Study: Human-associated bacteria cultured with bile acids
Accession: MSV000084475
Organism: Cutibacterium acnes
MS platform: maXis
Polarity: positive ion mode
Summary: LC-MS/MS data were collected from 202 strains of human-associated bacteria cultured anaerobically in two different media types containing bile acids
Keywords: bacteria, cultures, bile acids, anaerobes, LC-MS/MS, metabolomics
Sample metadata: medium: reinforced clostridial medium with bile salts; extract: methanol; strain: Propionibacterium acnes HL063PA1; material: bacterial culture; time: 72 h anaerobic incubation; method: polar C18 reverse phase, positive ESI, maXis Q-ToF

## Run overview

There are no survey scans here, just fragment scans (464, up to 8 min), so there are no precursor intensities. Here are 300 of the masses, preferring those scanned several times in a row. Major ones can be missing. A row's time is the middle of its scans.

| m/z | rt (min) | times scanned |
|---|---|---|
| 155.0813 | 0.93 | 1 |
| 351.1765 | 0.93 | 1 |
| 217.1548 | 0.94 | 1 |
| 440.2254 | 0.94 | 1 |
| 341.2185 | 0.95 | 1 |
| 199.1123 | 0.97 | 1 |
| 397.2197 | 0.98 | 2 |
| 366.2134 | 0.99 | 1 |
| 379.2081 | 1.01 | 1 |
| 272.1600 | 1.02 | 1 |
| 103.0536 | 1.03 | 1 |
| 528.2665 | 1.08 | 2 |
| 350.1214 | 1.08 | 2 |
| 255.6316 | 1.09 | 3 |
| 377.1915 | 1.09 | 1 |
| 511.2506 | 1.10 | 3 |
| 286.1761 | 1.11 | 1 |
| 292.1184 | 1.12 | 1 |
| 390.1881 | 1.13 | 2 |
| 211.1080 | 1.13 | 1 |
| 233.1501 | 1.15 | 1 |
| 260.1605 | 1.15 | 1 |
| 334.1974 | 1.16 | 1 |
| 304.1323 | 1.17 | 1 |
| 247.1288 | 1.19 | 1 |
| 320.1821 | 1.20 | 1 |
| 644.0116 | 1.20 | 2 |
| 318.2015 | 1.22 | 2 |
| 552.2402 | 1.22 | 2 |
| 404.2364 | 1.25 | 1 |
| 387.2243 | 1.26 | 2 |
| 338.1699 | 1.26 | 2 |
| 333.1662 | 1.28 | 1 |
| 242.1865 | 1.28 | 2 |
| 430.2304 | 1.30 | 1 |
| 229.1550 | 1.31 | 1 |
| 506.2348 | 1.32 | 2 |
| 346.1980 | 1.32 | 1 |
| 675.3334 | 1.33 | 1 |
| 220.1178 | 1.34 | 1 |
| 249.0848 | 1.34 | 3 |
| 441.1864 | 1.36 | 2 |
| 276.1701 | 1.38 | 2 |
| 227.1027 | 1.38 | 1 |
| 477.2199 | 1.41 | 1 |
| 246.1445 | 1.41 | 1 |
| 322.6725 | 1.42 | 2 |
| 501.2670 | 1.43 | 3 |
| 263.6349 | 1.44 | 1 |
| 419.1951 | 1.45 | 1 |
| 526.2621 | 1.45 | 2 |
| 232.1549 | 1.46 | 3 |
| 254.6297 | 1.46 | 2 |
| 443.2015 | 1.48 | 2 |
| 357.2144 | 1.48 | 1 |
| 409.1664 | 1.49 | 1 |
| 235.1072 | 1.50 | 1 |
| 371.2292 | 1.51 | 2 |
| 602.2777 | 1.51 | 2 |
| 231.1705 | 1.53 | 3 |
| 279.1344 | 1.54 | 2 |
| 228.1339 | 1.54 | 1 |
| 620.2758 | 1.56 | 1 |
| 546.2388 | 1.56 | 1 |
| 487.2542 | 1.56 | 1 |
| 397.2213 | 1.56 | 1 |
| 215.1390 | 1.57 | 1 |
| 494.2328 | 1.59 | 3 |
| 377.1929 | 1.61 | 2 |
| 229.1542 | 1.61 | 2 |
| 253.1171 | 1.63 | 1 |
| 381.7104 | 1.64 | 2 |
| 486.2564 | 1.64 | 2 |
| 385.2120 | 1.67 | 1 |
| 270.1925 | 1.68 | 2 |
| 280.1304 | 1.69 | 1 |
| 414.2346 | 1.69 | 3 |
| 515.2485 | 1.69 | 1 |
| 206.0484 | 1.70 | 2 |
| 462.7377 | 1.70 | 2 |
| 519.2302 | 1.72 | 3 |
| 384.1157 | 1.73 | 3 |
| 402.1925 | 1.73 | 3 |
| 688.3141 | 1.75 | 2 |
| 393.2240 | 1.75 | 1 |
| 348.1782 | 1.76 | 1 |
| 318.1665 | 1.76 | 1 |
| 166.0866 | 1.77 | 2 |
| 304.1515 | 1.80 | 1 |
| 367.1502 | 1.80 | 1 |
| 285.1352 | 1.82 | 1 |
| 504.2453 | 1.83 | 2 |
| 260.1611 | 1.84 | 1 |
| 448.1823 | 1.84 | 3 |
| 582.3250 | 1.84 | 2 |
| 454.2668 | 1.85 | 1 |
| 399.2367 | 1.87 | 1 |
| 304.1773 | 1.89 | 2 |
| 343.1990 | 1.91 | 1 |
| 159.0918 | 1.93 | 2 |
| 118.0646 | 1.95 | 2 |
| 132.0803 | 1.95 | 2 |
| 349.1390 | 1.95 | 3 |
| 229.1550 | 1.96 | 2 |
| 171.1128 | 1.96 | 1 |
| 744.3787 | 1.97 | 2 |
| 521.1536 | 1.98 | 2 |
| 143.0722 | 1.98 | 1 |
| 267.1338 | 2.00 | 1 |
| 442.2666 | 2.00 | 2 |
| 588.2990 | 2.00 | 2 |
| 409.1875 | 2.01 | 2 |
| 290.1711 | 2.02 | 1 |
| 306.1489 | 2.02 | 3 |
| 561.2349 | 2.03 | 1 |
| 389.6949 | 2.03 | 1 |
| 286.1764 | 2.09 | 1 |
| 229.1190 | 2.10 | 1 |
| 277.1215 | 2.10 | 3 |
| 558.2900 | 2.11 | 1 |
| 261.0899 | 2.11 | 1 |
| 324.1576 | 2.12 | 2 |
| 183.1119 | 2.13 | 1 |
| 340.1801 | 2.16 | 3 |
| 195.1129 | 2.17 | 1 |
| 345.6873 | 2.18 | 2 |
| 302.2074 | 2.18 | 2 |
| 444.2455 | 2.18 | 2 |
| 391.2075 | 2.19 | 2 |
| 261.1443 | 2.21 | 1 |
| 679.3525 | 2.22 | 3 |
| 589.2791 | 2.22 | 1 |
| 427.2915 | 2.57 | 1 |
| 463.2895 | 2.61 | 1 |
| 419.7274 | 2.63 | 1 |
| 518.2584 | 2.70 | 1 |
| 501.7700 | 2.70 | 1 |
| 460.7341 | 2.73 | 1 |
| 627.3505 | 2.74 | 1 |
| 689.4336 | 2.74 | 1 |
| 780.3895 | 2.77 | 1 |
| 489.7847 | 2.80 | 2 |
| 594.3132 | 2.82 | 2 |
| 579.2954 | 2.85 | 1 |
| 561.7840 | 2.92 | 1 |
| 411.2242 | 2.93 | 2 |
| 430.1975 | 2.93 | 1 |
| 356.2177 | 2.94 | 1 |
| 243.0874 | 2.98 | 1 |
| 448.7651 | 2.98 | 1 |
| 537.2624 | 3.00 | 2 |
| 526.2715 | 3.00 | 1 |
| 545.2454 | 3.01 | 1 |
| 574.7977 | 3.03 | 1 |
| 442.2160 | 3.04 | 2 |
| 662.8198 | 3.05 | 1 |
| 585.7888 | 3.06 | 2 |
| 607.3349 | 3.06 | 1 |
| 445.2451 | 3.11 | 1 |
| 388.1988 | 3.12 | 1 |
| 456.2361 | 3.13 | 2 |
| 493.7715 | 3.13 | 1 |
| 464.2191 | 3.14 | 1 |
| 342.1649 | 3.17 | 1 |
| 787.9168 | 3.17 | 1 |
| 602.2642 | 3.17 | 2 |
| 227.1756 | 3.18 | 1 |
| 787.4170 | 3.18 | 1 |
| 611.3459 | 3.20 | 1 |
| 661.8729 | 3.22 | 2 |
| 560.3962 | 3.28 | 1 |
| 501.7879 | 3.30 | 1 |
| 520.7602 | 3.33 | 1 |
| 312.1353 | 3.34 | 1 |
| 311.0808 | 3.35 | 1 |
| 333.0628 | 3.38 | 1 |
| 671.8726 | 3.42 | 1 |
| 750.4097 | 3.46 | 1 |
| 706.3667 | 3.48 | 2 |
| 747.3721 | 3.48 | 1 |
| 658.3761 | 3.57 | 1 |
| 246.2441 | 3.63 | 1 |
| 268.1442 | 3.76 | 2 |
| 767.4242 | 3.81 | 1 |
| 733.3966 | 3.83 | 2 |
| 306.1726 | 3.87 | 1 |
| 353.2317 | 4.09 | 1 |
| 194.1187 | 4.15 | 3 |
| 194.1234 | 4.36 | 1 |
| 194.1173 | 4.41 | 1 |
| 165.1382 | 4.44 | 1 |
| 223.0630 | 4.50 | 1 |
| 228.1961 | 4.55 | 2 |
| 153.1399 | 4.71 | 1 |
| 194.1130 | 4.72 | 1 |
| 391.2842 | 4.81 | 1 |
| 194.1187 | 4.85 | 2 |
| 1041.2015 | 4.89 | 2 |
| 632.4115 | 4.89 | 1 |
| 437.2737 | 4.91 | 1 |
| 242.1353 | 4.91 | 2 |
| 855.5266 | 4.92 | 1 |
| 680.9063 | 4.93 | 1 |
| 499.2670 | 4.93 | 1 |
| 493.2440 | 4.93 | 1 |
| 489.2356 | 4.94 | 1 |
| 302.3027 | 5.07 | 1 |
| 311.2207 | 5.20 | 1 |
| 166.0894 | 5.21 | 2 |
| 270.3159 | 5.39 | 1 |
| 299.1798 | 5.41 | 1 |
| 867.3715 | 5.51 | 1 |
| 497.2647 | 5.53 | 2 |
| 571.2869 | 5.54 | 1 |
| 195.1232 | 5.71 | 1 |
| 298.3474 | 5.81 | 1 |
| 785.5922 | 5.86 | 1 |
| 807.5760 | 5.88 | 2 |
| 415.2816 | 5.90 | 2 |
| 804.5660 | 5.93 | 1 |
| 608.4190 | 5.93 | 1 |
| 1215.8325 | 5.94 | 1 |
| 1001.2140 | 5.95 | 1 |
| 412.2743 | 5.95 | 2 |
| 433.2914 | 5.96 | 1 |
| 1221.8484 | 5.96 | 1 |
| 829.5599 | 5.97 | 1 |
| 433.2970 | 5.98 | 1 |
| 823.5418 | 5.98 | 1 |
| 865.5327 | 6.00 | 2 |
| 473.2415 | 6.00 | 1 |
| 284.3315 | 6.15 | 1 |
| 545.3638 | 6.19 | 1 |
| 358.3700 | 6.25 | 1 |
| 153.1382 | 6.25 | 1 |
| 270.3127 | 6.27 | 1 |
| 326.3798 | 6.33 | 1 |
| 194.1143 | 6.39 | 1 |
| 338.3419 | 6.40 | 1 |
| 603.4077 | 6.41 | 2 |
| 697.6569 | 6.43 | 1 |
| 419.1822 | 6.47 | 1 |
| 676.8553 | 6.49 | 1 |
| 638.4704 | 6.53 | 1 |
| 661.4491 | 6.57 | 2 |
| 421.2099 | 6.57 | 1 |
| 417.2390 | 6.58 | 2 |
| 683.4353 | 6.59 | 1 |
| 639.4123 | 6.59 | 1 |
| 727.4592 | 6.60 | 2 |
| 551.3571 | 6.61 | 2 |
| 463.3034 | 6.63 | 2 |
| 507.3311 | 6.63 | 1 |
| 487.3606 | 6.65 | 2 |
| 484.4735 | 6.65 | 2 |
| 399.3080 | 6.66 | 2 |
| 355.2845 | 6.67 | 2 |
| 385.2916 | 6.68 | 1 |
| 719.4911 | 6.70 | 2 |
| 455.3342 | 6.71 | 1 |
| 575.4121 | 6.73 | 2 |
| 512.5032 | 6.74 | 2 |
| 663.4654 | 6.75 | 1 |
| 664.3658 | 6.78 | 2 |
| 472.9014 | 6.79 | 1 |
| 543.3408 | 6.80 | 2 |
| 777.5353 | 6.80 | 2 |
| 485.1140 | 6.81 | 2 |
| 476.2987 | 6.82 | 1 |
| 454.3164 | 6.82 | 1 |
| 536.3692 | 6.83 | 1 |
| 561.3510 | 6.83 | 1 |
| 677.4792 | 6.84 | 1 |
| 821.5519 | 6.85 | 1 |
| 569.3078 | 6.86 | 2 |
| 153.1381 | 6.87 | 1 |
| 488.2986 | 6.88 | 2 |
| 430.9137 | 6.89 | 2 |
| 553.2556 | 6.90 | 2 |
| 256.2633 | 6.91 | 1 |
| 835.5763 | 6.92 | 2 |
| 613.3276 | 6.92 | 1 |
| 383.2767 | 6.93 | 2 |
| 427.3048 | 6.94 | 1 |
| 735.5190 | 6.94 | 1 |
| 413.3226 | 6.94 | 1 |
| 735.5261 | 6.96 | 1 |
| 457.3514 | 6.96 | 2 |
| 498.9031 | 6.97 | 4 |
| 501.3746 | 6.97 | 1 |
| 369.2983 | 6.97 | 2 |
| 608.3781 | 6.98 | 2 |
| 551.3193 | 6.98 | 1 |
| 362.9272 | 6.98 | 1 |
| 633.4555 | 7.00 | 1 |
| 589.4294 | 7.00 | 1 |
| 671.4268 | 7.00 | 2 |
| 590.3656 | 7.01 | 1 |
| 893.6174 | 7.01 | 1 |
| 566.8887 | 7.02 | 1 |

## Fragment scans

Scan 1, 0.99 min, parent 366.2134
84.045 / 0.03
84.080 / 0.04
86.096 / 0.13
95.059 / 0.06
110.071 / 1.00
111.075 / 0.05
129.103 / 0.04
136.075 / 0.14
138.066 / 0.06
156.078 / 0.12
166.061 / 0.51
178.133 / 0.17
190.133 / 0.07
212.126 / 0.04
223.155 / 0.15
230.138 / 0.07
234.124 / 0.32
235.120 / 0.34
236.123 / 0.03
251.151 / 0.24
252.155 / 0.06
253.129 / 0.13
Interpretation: [M+H]+ of C17H27N5O4; a weak lead is CCC(C)C(N)C(=O)NC(Cc1cnc[nH]1)C(=O)N1CCCC1C(=O)O or something close to it. Estimated probability 0.52.
Annotated peaks:
84.080 C5H10N+
86.096 C5H12N+
110.071 C5H8N3+
136.075 C8H10NO+
138.066 C6H8N3O+
156.078 C6H10N3O2+
166.061 C7H8N3O2+
190.133 C11H16N3+
223.155 C11H19N4O+
230.138 C11H20NO4+
234.124 C12H16N3O2+
235.120 C11H15N4O2+
251.151 C12H19N4O2+
253.129 C11H17N4O3+

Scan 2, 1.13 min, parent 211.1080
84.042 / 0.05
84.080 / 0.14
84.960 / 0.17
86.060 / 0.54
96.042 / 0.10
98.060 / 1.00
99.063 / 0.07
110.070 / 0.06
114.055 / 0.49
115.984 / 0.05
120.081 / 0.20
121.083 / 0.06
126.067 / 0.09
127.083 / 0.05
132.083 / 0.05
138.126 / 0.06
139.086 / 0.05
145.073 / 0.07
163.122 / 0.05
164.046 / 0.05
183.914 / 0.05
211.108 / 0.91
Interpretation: [M+H]+ of C10H14N2O3; a weak lead is Cyclic-Pro-hyp, O=C1C2CC(O)CN2C(=O)C2CCCN12 or something close to it. Estimated probability 0.60. Class: Carboxylic acids and derivatives.
Annotated peaks:
86.060 C4H8NO+
98.060 C5H8NO+
114.055 C5H8NO2+ (loss of C5H7NO)
120.081 C8H10N+ (loss of C2H5NO3)
139.086 C7H11N2O+ (loss of C3H4O2)
211.108 C10H15N2O3+ precursor

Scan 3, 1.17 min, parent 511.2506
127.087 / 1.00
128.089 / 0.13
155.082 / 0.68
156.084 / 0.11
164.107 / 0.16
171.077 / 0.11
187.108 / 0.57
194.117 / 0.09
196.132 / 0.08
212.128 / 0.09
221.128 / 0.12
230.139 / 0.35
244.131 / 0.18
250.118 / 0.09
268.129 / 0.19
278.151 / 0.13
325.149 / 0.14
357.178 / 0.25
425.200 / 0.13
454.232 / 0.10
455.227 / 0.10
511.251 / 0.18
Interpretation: [M+H]+ of C22H34N6O8; a weak lead is CC(NC(=O)C1CCCN1C(=O)CNC(=O)C1CC(O)CN1C(=O)C1CCCN1C(=O)CN)C(=O)O or something close to it. Estimated probability 0.69. Class: Polypeptides.
Annotated peaks:
127.087 C6H11N2O+
155.082 C7H11N2O2+
164.107 C10H14NO+
171.077 C7H11N2O3+
187.108 C8H15N2O3+
194.117 C11H16NO2+
212.128 C11H18NO3+
221.128 C12H17N2O2+
250.118 C12H16N3O3+
268.129 C12H18N3O4+
357.178 C15H25N4O6+
454.232 C20H32N5O7+ (loss of C2H3NO)
455.227 C19H31N6O7+ (loss of C3H4O)
511.251 C22H35N6O8+ precursor

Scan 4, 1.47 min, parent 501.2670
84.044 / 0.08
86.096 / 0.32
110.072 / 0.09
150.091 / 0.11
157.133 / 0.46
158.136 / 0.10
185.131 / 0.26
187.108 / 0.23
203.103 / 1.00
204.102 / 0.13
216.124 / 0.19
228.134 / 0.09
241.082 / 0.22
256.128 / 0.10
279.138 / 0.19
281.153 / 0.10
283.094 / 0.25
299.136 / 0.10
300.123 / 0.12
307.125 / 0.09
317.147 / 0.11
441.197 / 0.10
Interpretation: Ion C21H37N6O8+, likely [M+H]+ of C21H36N6O8; structure open. Estimated probability 0.93. Class: Polypeptides.
Annotated peaks:
84.044 C4H6NO+
86.096 C5H12N+
110.072 C5H8N3+
150.091 C9H12NO+
157.133 C8H17N2O+
185.131 C14H17+
187.108 C8H15N2O3+
204.102 C12H14NO2+
228.134 C10H18N3O3+
283.094 C12H15N2O6+
307.125 C10H19N4O7+
441.197 C19H29N4O8+ (loss of C2H8N2)
Candidates for C21H36N6O8 [M+H]+, with the chance of each:
CC(C)CC(NC(=O)C(C)N)C(=O)NC(CC(N)=O)C(=O)N1CCCC1C(=O)NC(CO)C(=O)O (in silico) (7%)
CCC(C)C(NC(=O)C(C)N)C(=O)NC(CC(N)=O)C(=O)N1CCCC1C(=O)NC(CO)C(=O)O (in silico) (4%)
other (89%)

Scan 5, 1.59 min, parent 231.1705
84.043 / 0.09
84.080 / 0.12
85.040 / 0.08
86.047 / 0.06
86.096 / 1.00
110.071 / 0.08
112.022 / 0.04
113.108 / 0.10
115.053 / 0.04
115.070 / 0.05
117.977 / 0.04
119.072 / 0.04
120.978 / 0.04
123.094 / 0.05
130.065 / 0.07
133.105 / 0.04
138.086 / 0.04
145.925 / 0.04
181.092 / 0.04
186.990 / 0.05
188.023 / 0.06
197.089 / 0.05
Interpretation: Ion C11H23N2O3+, likely [M+H]+ of C11H22N2O3; structure open. Estimated probability 0.80. Class: Carboxylic acids and derivatives.
Annotated peaks:
84.080 C5H10N+
85.040 C3H5N2O+
86.096 C5H12N+
113.108 C6H13N2+

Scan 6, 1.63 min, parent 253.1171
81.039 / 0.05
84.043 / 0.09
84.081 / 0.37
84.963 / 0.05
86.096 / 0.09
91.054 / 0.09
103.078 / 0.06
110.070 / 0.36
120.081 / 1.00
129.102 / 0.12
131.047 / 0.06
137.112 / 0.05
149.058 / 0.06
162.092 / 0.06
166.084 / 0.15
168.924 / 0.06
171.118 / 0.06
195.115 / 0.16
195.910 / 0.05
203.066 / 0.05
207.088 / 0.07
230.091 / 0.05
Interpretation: [M+H]+ of C12H16N2O4; a weak lead is Ser-phe, NC(CO)C(=O)NC(Cc1ccccc1)C(=O)O or something close to it. This scan alone may not settle the call. Estimated probability 0.52.
Annotated peaks:
84.043 C4H6NO+
84.081 C5H10N+
86.096 C5H12N+
91.054 C7H7+
120.081 C8H10N+
129.102 C6H13N2O+
162.092 C10H12NO+ (loss of C2H5NO3)
Candidates for C12H16N2O4 [M+H]+, with the chance of each:
Ser-phe, NC(CO)C(=O)NC(Cc1ccccc1)C(=O)O (13%)
other (87%)

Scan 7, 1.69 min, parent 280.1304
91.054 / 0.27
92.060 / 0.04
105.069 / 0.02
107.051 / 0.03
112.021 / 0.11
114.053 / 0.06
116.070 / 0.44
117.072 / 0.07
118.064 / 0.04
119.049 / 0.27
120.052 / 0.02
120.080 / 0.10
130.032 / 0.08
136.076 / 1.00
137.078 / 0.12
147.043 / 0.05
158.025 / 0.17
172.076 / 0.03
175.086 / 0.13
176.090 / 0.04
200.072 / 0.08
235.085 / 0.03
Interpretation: [M+H]+ of C13H17N3O4; a weak lead is asparaginyl-phenylalanine, NC(=O)CC(N)C(=O)NC(Cc1ccccc1)C(=O)O or something close to it. Estimated probability 0.51. Class: Carboxylic acids and derivatives.
Annotated peaks:
91.054 C7H7+
116.070 C5H10NO2+
119.049 C8H7O+
120.080 C8H10N+
136.076 C8H10NO+
147.043 C9H7O2+
175.086 C10H11N2O+

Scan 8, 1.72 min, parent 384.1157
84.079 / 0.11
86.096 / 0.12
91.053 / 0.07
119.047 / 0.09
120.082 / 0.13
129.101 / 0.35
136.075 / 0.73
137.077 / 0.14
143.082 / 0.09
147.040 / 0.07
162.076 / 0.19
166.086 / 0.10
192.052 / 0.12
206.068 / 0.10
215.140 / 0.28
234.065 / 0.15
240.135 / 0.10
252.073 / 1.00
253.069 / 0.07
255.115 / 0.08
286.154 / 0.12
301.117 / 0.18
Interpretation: [M+H]+ of C14H17N5O8, probably S-N6-succinyladenosine, O=C(O)CC(Nc1ncnc2c1ncn2C1OC(CO)C(O)C1O)C(=O)O. Estimated probability 0.79. Class: Purine nucleosides.
Annotated peaks:
86.096 C5H12N+
120.082 C8H10N+
136.075 C8H10NO+
143.082 C6H11N2O2+
147.040 C4H7N2O4+
162.076 C6H12NO4+
166.086 C9H12NO2+
192.052 C7H6N5O2+
206.068 C8H8N5O2+
240.135 C11H18N3O3+
252.073 C9H10N5O4+
Candidates for C14H17N5O8 [M+H]+, with the chance of each:
S-N6-succinyladenosine, O=C(O)CC(Nc1ncnc2c1ncn2C1OC(CO)C(O)C1O)C(=O)O (79%)
other (21%)

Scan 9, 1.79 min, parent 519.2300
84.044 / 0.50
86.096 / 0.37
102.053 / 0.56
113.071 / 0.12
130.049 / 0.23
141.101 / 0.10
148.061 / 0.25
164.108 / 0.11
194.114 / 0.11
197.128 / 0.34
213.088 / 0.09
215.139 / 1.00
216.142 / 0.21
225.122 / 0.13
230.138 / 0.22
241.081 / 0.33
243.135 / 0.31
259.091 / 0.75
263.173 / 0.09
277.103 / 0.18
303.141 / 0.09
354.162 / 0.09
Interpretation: Ion C21H35N4O11+, likely [M+H]+ of C21H34N4O11; structure open. Estimated probability 0.96. Class: Polypeptides.
Annotated peaks:
84.044 C4H6NO+
86.096 C5H12N+
113.071 C5H9N2O+
130.049 C5H8NO3+
148.061 C5H10NO4+
194.114 C6H16N3O4+
197.128 C10H17N2O2+
213.088 C9H13N2O4+
215.139 C10H19N2O3+
225.122 C11H17N2O3+
241.081 C10H13N2O5+
243.135 C11H19N2O4+
259.091 C10H15N2O6+
277.103 C10H17N2O7+
303.141 C9H23N2O9+
Candidates for C21H34N4O11 [M+H]+, with the chance of each:
CC(C)CC(NC(=O)C(N)CCC(=O)O)C(=O)NC(CCC(=O)O)C(=O)NC(CCC(=O)O)C(=O)O (in silico) (15%)
other (85%)

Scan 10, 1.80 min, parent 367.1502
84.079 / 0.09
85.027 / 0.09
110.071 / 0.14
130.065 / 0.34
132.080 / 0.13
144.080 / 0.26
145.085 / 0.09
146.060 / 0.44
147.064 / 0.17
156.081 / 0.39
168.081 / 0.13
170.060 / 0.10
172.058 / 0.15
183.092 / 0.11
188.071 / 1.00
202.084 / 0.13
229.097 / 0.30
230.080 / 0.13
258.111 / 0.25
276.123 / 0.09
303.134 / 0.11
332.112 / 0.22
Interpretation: Formula C17H22N2O7, ion [M+H]+. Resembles 1-beta-D-Glucopyranosyl-L-tryptophan (NC(Cc1cn(C2OC(CO)C(O)C(O)C2O)c2ccccc12)C(=O)O) but not peak for peak; possibly an isomer. Compound class: Nucleoside and nucleotide analogues.
Annotated peaks:
130.065 C9H8N+
132.080 C9H10N+
144.080 C10H10N+
146.060 C9H8NO+
156.081 C11H10N+
168.081 C12H10N+
170.060 C11H8NO+
183.092 C12H11N2+
188.071 C11H10NO2+
229.097 C13H13N2O2+
230.080 C13H12NO3+
258.111 C15H16NO3+
276.123 C15H18NO4+ (loss of C2H5NO3)
303.134 C16H19N2O4+ (loss of CH2O2 + H2O)
332.112 C17H18NO6+ (loss of H2O + NH3)

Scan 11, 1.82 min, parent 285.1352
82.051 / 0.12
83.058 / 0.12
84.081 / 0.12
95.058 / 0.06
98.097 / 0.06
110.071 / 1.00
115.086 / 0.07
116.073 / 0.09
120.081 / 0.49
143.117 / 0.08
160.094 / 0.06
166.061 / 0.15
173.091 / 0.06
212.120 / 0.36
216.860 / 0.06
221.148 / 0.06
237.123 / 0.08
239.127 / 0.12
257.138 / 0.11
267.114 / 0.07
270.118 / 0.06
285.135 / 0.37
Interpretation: [M+H]+ of C15H16N4O2; a weak lead is CYCLO(-HIS-PHE), O=C1NC(Cc2cnc[nH]2)C(=O)NC1Cc1ccccc1 or something close to it. Estimated probability 0.57. Class: Carboxylic acids and derivatives.
Annotated peaks:
84.081 C5H10N+
98.097 C6H12N+
110.071 C5H8N3+
115.086 C5H11N2O+
120.081 C8H10N+
166.061 C7H8N3O2+
257.138 C14H17N4O+ (loss of CO)
285.135 C15H17N4O2+ precursor

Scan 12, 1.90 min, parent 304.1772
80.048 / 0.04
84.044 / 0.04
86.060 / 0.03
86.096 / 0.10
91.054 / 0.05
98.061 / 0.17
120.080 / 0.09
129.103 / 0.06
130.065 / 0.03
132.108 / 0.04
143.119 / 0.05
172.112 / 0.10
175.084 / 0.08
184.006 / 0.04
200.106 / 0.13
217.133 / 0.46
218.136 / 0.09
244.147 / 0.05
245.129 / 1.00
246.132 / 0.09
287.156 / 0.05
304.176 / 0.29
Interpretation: [M+H]+ of C15H21N5O2; probably N=C(N)NCCCC1NC(=O)C(Cc2ccccc2)NC1=O or a near isomer. Estimated probability 0.73. Class: Carboxylic acids and derivatives.
Annotated peaks:
84.044 C4H6NO+
86.096 C5H12N+
91.054 C7H7+
98.061 C5H8NO+
172.112 C12H14N+
200.106 C13H14NO+
217.133 C13H17N2O+ (loss of C2H5N3O)
245.129 C14H17N2O2+ (loss of CH5N3)
304.176 C15H22N5O2+ precursor

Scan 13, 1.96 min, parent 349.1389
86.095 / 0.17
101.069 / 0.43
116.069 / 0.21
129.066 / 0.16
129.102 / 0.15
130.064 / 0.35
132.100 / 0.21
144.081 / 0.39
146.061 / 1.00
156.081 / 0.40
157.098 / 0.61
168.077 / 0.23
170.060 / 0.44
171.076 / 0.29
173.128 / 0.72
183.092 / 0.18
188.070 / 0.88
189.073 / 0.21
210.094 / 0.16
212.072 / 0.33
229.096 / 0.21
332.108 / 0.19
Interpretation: Ion C17H21N2O6+, likely [M+H]+ of C17H20N2O6; structure open. Estimated probability 0.92. Class: Carboxylic acids and derivatives.
Annotated peaks:
129.066 C5H9N2O2+
129.102 C6H13N2O+
130.064 C9H8N+
144.081 C10H10N+
146.061 C9H8NO+
156.081 C11H10N+
157.098 C7H13N2O2+
168.077 C9H12O3+•
170.060 C11H8NO+
171.076 C7H11N2O3+
183.092 C12H11N2+
188.070 C11H10NO2+
212.072 C13H10NO2+
229.096 C13H13N2O2+

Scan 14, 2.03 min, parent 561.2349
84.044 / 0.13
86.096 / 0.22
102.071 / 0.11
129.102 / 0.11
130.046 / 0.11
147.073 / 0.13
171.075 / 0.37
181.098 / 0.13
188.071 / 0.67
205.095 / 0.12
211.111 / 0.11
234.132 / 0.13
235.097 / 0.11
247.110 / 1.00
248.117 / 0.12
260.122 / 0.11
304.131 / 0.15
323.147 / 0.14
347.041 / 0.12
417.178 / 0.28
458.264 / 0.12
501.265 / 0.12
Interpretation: [M+NH4]+ of C23H34N3O10P; probably phosphoramidon, CC(C)CC(NP(=O)(O)OC1OC(C)C(O)C(O)C1O)C(=O)NC(Cc1c[nH]c2ccccc12)C(=O)O or a near isomer. This scan alone may not settle the call. Estimated probability 0.72.
Annotated peaks:
84.044 C4H6NO+
86.096 C5H12N+
129.102 C6H13N2O+
188.071 C11H10NO2+
248.117 C16H14N3+
304.131 C13H23NO5P+
Candidates for C23H34N3O10P [M+NH4]+, with the chance of each:
phosphoramidon, CC(C)CC(NP(=O)(O)OC1OC(C)C(O)C(O)C1O)C(=O)NC(Cc1c[nH]c2ccccc12)C(=O)O (40%)
other (60%)

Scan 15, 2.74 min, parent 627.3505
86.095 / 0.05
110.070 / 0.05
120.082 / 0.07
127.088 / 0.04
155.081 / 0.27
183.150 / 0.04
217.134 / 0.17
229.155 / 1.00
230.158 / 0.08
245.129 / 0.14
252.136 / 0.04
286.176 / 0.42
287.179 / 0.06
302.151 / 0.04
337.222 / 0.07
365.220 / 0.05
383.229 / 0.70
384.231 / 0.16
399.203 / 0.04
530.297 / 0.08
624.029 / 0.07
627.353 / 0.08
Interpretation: [M+H]+ of C32H46N6O7; probably Isoleucine, L-prolyl-phenylalanyl-prolylglycyl-prolyl-, CCC(C)C(NC(=O)C1CCCN1C(=O)CNC(=O)C1CCCN1C(=O)C(Cc1ccccc1)NC(=O)C1CCCN1)C(=O)O or a near isomer. Estimated probability 0.71. Class: Polypeptides.
Annotated peaks:
120.082 C8H10N+
127.088 C6H11N2O+
155.081 C7H11N2O2+
183.150 C10H19N2O+
217.134 C13H17N2O+
229.155 C11H21N2O3+
245.129 C14H17N2O2+
286.176 C13H24N3O4+
383.229 C18H31N4O5+
399.203 C21H27N4O4+
530.297 C27H40N5O6+ (loss of C5H7NO)
627.353 C32H47N6O7+ precursor

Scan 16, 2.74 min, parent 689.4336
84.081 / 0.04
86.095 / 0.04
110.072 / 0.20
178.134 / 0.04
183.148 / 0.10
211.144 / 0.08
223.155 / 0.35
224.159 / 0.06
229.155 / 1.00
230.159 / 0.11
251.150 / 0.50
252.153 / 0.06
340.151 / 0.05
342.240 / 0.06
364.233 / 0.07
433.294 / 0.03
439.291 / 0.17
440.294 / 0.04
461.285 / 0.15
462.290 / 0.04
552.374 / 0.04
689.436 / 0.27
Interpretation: [M+H]+ of C34H56N8O7; a weak lead is CC(C)CC(NC(=O)C1CCCN1C(=O)C(CC(C)C)NC(=O)C1CCCN1C(=O)C(CC(C)C)NC(=O)C(N)Cc1cnc[nH]1)C(=O)O or something close to it. Estimated probability 0.51.
Annotated peaks:
110.072 C5H8N3+
178.134 C10H16N3+
183.148 C10H19N2O+
211.144 C11H19N2O2+
229.155 C11H21N2O3+
689.436 C34H57N8O7+ precursor
Candidates for C34H56N8O7 [M+H]+, with the chance of each:
CC(C)CC(NC(=O)C1CCCN1C(=O)C(CC(C)C)NC(=O)C1CCCN1C(=O)C(CC(C)C)NC(=O)C(N)Cc1cnc[nH]1)C(=O)O (31%)
CC(C)CC(N)C(=O)NC(Cc1cnc[nH]1)C(=O)NC(CC(C)C)C(=O)N1CCCC1C(=O)NC(CC(C)C)C(=O)N1CCCC1C(=O)O (4%)
other (65%)

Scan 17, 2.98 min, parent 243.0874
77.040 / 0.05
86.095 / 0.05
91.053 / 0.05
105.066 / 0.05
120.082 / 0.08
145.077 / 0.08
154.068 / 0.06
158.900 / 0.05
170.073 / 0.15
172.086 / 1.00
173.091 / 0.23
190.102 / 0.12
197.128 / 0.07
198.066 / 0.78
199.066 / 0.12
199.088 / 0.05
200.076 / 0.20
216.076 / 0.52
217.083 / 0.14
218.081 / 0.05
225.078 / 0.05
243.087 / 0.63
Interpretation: [M+H]+ of C12H10N4O2, probably lumichrome, Cc1cc2nc3[nH]c(=O)[nH]c(=O)c3nc2cc1C. Estimated probability 0.83. Class: Pteridines and derivatives. This scan alone may not settle the call.
Annotated peaks:
77.040 C6H5+ phenyl
145.077 C9H9N2+ (loss of C3H2N2O2)
172.086 C10H10N3+ (loss of C2HNO2)
198.066 C11H8N3O+ (loss of CH3NO)
216.076 C11H10N3O2+ (loss of HCN)
225.078 C12H9N4O+ (loss of H2O)
243.087 C12H11N4O2+ precursor
Candidates for C12H10N4O2 [M+H]+, with the chance of each:
lumichrome, Cc1cc2nc3[nH]c(=O)[nH]c(=O)c3nc2cc1C (83%)
other (17%)

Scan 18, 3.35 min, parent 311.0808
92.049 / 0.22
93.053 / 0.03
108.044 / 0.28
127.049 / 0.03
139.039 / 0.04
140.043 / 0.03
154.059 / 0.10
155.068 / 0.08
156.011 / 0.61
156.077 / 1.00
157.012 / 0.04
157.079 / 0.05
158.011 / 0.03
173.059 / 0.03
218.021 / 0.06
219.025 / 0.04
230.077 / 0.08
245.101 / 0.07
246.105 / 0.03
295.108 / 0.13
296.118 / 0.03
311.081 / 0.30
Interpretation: Tentative: Sulfadimethoxine (C12H14N4O4S, [M+H]+), COc1cc(NS(=O)(=O)c2ccc(N)cc2)nc(OC)n1, or a close isomer. Ambiguous: Sulfadoxine (COc1ncnc(NS(=O)(=O)c2ccc(N)cc2)c1OC) fits too. Compound class: Benzene and substituted derivatives.
Annotated peaks:
92.049 C6H6N+
108.044 C6H6NO+
156.011 C6H6NO2S+
156.077 C6H10N3O2+
311.081 C12H15N4O4S+ precursor

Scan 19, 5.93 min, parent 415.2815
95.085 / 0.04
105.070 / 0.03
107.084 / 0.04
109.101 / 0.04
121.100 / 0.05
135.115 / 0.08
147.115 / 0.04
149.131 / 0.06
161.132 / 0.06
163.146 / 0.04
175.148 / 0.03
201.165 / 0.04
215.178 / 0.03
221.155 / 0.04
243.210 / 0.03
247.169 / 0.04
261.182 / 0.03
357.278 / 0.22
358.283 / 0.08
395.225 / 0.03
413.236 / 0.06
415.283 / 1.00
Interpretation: [M+Na]+ of C24H40O4: ChenoDeoxyCholic acid, CC(CCC(=O)O)C1CCC2C3C(O)CC4CC(O)CCC4(C)C3CCC12C, or an isomer much like it. Estimated probability 0.94. Class: Steroids and steroid derivatives.
Annotated peaks:
95.085 C7H11+
105.070 C8H9+
109.101 C8H13+
161.132 C12H17+
175.148 C13H19+
221.155 C14H21O2+
247.169 C16H23O2+
261.182 C15H26NaO2+
415.283 C24H40NaO4+ precursor

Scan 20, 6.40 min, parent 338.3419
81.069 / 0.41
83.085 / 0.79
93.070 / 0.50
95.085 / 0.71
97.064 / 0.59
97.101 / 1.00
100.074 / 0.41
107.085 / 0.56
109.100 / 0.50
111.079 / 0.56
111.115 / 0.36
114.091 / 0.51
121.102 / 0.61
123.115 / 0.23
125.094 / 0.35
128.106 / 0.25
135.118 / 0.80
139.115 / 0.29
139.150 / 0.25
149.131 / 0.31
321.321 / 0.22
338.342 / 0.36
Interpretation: A weak lead: FA 22:1 amide, C22H43NO, [M+H]+. This scan alone may not settle the call. Estimated probability 0.57.
Annotated peaks:
81.069 C6H9+
83.085 C6H11+
93.070 C7H9+
95.085 C7H11+
97.101 C7H13+
107.085 C8H11+
114.091 C6H12NO+
121.102 C9H13+
128.106 C7H14NO+
135.118 C10H15+
338.342 C22H44NO+ precursor

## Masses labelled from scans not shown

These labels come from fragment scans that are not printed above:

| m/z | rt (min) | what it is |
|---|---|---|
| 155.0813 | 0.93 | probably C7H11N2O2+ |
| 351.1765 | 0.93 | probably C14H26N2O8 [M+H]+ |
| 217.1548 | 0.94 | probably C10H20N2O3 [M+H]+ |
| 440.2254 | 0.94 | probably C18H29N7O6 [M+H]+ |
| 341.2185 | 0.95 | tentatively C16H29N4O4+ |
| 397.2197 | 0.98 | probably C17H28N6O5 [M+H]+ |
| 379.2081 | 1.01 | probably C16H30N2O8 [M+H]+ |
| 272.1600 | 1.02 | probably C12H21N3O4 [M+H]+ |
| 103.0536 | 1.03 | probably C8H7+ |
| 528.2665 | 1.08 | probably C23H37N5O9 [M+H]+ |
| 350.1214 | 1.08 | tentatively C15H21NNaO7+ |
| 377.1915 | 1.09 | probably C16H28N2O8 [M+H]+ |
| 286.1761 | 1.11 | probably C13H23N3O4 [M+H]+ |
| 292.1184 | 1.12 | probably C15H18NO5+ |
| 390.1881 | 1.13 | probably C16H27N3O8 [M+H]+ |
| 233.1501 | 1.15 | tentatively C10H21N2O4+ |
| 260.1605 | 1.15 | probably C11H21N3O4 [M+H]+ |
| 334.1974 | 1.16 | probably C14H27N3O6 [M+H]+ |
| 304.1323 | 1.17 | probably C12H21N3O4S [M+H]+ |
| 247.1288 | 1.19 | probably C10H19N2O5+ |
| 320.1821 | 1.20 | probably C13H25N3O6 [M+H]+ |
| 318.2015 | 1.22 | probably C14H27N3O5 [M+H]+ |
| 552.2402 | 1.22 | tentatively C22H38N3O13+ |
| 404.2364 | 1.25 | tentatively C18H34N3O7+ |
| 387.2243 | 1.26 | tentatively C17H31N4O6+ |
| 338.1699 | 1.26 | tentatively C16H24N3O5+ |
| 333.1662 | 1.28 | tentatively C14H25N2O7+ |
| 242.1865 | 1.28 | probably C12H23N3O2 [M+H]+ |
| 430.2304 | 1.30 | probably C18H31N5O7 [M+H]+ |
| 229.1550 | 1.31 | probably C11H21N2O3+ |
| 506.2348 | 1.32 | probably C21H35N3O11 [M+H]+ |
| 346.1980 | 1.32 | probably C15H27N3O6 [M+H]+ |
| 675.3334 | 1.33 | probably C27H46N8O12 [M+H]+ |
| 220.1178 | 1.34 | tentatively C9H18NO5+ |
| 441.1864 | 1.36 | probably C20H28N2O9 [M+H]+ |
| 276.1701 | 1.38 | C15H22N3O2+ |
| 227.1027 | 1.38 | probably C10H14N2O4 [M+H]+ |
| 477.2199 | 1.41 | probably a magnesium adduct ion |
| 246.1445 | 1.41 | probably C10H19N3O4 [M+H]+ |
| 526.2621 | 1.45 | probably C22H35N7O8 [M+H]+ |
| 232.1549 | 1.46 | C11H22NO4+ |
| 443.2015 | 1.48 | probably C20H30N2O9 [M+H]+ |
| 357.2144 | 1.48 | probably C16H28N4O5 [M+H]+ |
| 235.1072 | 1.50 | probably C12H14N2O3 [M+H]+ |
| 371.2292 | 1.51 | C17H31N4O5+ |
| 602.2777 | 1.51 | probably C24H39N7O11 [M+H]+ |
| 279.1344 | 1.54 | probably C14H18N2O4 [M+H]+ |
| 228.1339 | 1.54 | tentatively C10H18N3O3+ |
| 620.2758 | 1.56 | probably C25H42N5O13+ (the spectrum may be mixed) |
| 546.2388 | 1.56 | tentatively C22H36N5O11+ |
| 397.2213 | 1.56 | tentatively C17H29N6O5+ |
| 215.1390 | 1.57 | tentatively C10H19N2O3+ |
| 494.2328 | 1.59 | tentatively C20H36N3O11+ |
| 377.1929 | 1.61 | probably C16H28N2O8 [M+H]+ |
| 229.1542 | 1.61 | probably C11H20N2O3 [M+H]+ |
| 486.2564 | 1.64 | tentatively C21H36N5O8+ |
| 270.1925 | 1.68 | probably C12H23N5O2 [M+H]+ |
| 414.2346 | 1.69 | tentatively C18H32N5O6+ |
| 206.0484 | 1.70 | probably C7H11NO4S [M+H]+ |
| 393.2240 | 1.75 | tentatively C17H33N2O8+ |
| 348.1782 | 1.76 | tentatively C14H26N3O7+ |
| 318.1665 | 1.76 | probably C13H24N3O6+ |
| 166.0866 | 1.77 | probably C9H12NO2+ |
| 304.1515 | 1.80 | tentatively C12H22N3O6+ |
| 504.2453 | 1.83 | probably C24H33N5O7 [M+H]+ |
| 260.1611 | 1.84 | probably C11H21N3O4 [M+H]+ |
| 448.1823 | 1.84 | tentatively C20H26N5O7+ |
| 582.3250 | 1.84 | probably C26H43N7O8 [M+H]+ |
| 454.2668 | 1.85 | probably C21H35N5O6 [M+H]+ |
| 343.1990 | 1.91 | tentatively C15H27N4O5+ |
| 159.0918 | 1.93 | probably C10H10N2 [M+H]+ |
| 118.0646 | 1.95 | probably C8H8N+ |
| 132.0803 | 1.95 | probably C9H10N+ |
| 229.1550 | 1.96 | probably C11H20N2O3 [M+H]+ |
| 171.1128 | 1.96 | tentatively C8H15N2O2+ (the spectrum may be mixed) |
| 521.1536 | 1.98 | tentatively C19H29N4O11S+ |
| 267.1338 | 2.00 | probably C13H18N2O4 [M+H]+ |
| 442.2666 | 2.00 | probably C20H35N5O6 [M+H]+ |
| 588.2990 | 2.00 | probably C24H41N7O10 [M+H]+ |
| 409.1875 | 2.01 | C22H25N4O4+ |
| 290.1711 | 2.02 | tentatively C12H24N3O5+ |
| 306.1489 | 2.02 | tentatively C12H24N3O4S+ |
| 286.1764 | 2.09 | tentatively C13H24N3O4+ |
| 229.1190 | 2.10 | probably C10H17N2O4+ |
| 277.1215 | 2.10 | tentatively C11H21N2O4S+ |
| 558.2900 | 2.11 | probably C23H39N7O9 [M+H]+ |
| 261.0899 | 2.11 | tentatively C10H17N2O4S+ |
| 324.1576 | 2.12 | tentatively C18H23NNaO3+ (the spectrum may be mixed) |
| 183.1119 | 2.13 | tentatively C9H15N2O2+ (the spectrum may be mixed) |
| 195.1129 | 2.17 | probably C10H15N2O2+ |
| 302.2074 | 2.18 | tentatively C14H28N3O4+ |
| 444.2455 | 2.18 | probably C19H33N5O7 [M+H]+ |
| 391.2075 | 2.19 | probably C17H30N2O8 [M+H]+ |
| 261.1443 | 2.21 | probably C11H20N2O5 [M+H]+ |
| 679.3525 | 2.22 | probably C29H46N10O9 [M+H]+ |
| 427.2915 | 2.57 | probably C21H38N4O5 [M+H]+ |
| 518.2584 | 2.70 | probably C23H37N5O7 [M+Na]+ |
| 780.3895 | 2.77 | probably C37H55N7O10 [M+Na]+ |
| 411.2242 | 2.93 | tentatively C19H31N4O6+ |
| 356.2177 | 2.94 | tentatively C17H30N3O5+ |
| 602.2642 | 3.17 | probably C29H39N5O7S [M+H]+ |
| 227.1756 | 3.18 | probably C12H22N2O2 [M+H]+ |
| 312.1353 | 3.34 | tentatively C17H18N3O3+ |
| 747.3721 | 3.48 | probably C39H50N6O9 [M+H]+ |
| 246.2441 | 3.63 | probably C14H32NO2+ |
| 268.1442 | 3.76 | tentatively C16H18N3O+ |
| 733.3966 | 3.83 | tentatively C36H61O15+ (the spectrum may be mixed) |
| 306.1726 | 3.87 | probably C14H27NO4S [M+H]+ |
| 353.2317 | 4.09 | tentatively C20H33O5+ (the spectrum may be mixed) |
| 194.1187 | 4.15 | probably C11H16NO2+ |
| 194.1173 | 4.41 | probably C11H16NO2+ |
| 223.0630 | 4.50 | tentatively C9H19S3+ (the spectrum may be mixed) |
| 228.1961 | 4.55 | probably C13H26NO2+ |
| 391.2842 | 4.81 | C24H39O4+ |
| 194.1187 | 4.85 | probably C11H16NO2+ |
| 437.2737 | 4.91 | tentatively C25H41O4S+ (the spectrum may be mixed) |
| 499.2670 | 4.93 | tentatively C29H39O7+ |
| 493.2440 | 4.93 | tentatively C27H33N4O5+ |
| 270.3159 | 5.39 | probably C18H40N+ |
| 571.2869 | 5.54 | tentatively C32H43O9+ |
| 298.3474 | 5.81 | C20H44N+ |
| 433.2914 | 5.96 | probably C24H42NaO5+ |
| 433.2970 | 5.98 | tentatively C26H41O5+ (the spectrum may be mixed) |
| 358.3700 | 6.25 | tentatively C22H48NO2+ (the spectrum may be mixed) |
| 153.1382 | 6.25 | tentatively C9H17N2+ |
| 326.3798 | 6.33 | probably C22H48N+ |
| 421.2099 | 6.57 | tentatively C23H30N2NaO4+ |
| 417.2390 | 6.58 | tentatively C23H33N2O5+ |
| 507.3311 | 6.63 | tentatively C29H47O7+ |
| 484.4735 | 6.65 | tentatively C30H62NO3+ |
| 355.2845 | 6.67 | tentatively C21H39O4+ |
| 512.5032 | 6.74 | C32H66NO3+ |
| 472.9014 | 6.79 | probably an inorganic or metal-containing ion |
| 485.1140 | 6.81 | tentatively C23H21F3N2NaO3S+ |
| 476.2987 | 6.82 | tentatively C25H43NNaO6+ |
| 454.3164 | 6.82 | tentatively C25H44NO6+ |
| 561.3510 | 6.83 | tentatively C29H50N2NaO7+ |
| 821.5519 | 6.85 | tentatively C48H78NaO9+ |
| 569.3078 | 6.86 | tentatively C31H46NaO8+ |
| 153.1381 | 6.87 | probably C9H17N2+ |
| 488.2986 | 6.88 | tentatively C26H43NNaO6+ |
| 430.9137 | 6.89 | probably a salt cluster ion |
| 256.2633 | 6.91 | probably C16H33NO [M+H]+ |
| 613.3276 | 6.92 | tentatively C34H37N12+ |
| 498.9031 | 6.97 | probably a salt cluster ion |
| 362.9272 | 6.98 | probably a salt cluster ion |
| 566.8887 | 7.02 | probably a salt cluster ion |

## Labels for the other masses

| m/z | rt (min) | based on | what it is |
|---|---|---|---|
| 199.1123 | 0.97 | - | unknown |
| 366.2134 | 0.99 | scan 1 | tentatively CCC(C)C(N)C(=O)NC(Cc1cnc[nH]1)C(=O)N1CCCC1C(=O)O or an isomer, C17H27N5O4 [M+H]+ |
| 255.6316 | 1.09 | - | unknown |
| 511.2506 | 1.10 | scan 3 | tentatively CC(NC(=O)C1CCCN1C(=O)CNC(=O)C1CC(O)CN1C(=O)C1CCCN1C(=O)CN)C(=O)O or an isomer, C22H34N6O8 [M+H]+ |
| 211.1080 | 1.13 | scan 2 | tentatively Cyclic-Pro-hyp or an isomer, C10H14N2O3 [M+H]+ |
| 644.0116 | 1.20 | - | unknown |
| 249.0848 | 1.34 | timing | probably [M+Na]+ of the molecule that gives 227.1027 (C10H14N2O4) |
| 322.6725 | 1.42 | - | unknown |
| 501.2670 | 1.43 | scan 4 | probably C21H36N6O8 [M+H]+ |
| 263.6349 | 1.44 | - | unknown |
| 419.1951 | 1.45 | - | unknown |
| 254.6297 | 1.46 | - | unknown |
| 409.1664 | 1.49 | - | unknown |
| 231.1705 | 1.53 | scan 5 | probably C11H22N2O3 [M+H]+ |
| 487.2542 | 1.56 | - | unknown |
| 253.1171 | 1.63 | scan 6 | tentatively Ser-phe or an isomer, C12H16N2O4 [M+H]+ |
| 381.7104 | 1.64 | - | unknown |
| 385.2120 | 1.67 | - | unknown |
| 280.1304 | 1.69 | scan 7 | tentatively asparaginyl-phenylalanine or an isomer, C13H17N3O4 [M+H]+ |
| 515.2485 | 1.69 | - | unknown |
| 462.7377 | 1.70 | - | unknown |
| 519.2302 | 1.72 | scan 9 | probably C21H34N4O11 [M+H]+ |
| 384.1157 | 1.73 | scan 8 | likely S-N6-succinyladenosine, C14H17N5O8 [M+H]+ |
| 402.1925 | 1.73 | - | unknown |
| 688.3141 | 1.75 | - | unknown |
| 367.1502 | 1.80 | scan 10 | tentatively 1-beta-D-Glucopyranosyl-L-tryptophan or an isomer, C17H22N2O7 [M+H]+ |
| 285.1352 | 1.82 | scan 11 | tentatively CYCLO(-HIS-PHE) or an isomer, C15H16N4O2 [M+H]+ |
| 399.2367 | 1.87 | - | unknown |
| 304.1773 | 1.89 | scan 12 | likely N=C(N)NCCCC1NC(=O)C(Cc2ccccc2)NC1=O or an isomer, C15H21N5O2 [M+H]+ |
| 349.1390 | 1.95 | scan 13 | probably C17H20N2O6 [M+H]+ |
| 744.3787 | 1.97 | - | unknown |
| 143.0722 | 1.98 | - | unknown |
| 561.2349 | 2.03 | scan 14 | likely phosphoramidon or an isomer, C23H34N3O10P [M+NH4]+ |
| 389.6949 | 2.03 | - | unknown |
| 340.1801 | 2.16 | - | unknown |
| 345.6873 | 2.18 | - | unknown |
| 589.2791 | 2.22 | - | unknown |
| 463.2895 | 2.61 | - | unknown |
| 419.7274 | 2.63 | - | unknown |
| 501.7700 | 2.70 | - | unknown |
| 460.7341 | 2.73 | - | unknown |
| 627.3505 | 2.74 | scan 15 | likely Isoleucine, L-prolyl-phenylalanyl-prolylglycyl-prolyl- or an isomer, C32H46N6O7 [M+H]+ |
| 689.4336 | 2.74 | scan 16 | tentatively CC(C)CC(NC(=O)C1CCCN1C(=O)C(CC(C)C)NC(=O)C1CCCN1C(=O)C(CC(C)C)NC(=O)C(N)Cc1cnc[nH]1)C(=O)O or an isomer, C34H56N8O7 [M+H]+ |
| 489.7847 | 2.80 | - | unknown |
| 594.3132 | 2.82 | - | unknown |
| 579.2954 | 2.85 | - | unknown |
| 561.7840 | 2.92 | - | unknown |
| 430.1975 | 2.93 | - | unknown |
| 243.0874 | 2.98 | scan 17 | likely lumichrome, C12H10N4O2 [M+H]+ |
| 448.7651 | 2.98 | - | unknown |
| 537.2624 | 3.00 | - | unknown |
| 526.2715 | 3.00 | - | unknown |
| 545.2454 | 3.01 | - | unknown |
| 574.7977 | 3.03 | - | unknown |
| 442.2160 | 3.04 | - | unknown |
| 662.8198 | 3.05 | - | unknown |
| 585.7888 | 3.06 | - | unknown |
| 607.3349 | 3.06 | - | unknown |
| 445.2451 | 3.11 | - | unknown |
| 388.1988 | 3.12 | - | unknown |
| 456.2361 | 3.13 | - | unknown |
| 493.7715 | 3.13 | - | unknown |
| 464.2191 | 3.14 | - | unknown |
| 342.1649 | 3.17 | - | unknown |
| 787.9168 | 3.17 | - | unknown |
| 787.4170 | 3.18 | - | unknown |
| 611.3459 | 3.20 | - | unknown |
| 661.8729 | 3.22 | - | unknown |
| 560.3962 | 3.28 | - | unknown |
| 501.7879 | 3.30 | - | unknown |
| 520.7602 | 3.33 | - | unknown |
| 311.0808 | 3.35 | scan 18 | tentatively Sulfadimethoxine or an isomer, C12H14N4O4S [M+H]+, often an added standard |
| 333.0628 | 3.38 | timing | probably [M+Na]+ of the molecule that gives 311.0808 (tentatively Sulfadimethoxine or an isomer), often an added standard |
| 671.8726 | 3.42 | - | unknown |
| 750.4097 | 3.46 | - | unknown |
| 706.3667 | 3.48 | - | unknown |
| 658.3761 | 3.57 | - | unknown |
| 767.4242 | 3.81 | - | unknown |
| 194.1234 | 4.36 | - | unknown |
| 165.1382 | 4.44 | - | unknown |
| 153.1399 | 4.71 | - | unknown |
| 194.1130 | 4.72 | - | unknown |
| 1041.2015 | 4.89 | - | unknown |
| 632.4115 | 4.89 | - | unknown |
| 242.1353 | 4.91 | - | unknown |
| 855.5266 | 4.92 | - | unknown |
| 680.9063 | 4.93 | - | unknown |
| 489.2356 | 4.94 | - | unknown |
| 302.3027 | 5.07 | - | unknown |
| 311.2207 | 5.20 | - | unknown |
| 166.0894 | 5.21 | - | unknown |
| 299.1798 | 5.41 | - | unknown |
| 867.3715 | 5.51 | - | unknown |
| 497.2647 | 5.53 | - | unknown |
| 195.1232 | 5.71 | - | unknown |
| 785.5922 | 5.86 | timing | probably [2M+H]+ of the molecule that gives 415.2816 (ChenoDeoxyCholic acid or an isomer) |
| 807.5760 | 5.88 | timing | probably [2M+Na]+ of the molecule that gives 415.2816 (ChenoDeoxyCholic acid or an isomer) |
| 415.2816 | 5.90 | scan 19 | ChenoDeoxyCholic acid or an isomer, C24H40O4 [M+Na]+ |
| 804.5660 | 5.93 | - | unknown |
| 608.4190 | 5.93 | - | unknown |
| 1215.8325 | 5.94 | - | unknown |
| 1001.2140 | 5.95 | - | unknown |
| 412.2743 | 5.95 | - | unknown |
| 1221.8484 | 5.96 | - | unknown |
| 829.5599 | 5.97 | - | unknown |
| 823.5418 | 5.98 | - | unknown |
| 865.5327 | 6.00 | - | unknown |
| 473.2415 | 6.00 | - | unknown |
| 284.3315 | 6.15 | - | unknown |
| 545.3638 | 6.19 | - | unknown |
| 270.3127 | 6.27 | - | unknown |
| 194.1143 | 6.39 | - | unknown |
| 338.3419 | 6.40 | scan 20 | tentatively FA 22:1 amide, C22H43NO [M+H]+, usually a lab contaminant |
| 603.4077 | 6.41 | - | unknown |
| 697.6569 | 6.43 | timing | probably [2M+Na]+ of the molecule that gives 338.3419 (tentatively FA 22:1 amide), usually a lab contaminant |
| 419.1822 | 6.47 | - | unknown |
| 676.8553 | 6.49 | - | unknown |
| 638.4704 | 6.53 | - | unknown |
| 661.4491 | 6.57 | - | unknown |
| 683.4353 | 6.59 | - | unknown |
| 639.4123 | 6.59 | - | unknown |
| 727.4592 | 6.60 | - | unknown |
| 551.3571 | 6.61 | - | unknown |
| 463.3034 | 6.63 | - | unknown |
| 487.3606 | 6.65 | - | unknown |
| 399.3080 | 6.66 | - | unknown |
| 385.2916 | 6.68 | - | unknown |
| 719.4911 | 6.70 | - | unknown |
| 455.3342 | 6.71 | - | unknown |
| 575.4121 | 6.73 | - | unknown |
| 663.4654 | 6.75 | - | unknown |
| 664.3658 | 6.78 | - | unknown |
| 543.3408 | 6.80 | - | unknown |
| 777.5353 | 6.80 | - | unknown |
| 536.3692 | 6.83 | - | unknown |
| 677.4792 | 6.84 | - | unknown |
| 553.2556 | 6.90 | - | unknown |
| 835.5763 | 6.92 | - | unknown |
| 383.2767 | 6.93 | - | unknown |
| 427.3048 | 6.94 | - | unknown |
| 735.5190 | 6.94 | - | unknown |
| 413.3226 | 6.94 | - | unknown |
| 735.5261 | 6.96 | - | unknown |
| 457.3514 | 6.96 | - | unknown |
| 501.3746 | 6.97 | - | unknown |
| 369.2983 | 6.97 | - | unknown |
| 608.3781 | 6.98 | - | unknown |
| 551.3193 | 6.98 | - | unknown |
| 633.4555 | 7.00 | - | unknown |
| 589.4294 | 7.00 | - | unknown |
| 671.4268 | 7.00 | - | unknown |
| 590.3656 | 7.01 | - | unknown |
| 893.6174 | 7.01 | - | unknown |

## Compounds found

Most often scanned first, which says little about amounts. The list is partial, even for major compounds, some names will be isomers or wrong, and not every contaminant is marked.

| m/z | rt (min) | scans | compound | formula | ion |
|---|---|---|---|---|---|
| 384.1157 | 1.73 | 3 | likely S-N6-succinyladenosine | C14H17N5O8 | [M+H]+ |
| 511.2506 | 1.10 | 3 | tentatively CC(NC(=O)C1CCCN1C(=O)CNC(=O)C1CC(O)CN1C(=O)C1CCCN1C(=O)CN)C(=O)O or an isomer | C22H34N6O8 | [M+H]+ |
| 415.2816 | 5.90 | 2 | ChenoDeoxyCholic acid or an isomer | C24H40O4 | [M+Na]+ |
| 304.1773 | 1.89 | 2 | likely N=C(N)NCCCC1NC(=O)C(Cc2ccccc2)NC1=O or an isomer | C15H21N5O2 | [M+H]+ |
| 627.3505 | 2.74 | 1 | likely Isoleucine, L-prolyl-phenylalanyl-prolylglycyl-prolyl- or an isomer | C32H46N6O7 | [M+H]+ |
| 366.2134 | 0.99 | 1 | tentatively CCC(C)C(N)C(=O)NC(Cc1cnc[nH]1)C(=O)N1CCCC1C(=O)O or an isomer | C17H27N5O4 | [M+H]+ |
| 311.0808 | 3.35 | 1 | tentatively Sulfadimethoxine or an isomer, often an added standard | C12H14N4O4S | [M+H]+ |
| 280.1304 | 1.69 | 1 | tentatively asparaginyl-phenylalanine or an isomer | C13H17N3O4 | [M+H]+ |
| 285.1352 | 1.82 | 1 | tentatively CYCLO(-HIS-PHE) or an isomer | C15H16N4O2 | [M+H]+ |
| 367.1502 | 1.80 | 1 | tentatively 1-beta-D-Glucopyranosyl-L-tryptophan or an isomer | C17H22N2O7 | [M+H]+ |
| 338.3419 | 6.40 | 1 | tentatively FA 22:1 amide, usually a lab contaminant | C22H43NO | [M+H]+ |
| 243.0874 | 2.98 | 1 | likely lumichrome | C12H10N4O2 | [M+H]+ |
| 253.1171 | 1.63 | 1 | tentatively Ser-phe or an isomer | C12H16N2O4 | [M+H]+ |
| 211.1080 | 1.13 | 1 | tentatively Cyclic-Pro-hyp or an isomer | C10H14N2O3 | [M+H]+ |
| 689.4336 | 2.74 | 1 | tentatively CC(C)CC(NC(=O)C1CCCN1C(=O)C(CC(C)C)NC(=O)C1CCCN1C(=O)C(CC(C)C)NC(=O)C(N)Cc1cnc[nH]1)C(=O)O or an isomer | C34H56N8O7 | [M+H]+ |
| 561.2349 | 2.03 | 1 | likely phosphoramidon or an isomer | C23H34N3O10P | [M+NH4]+ |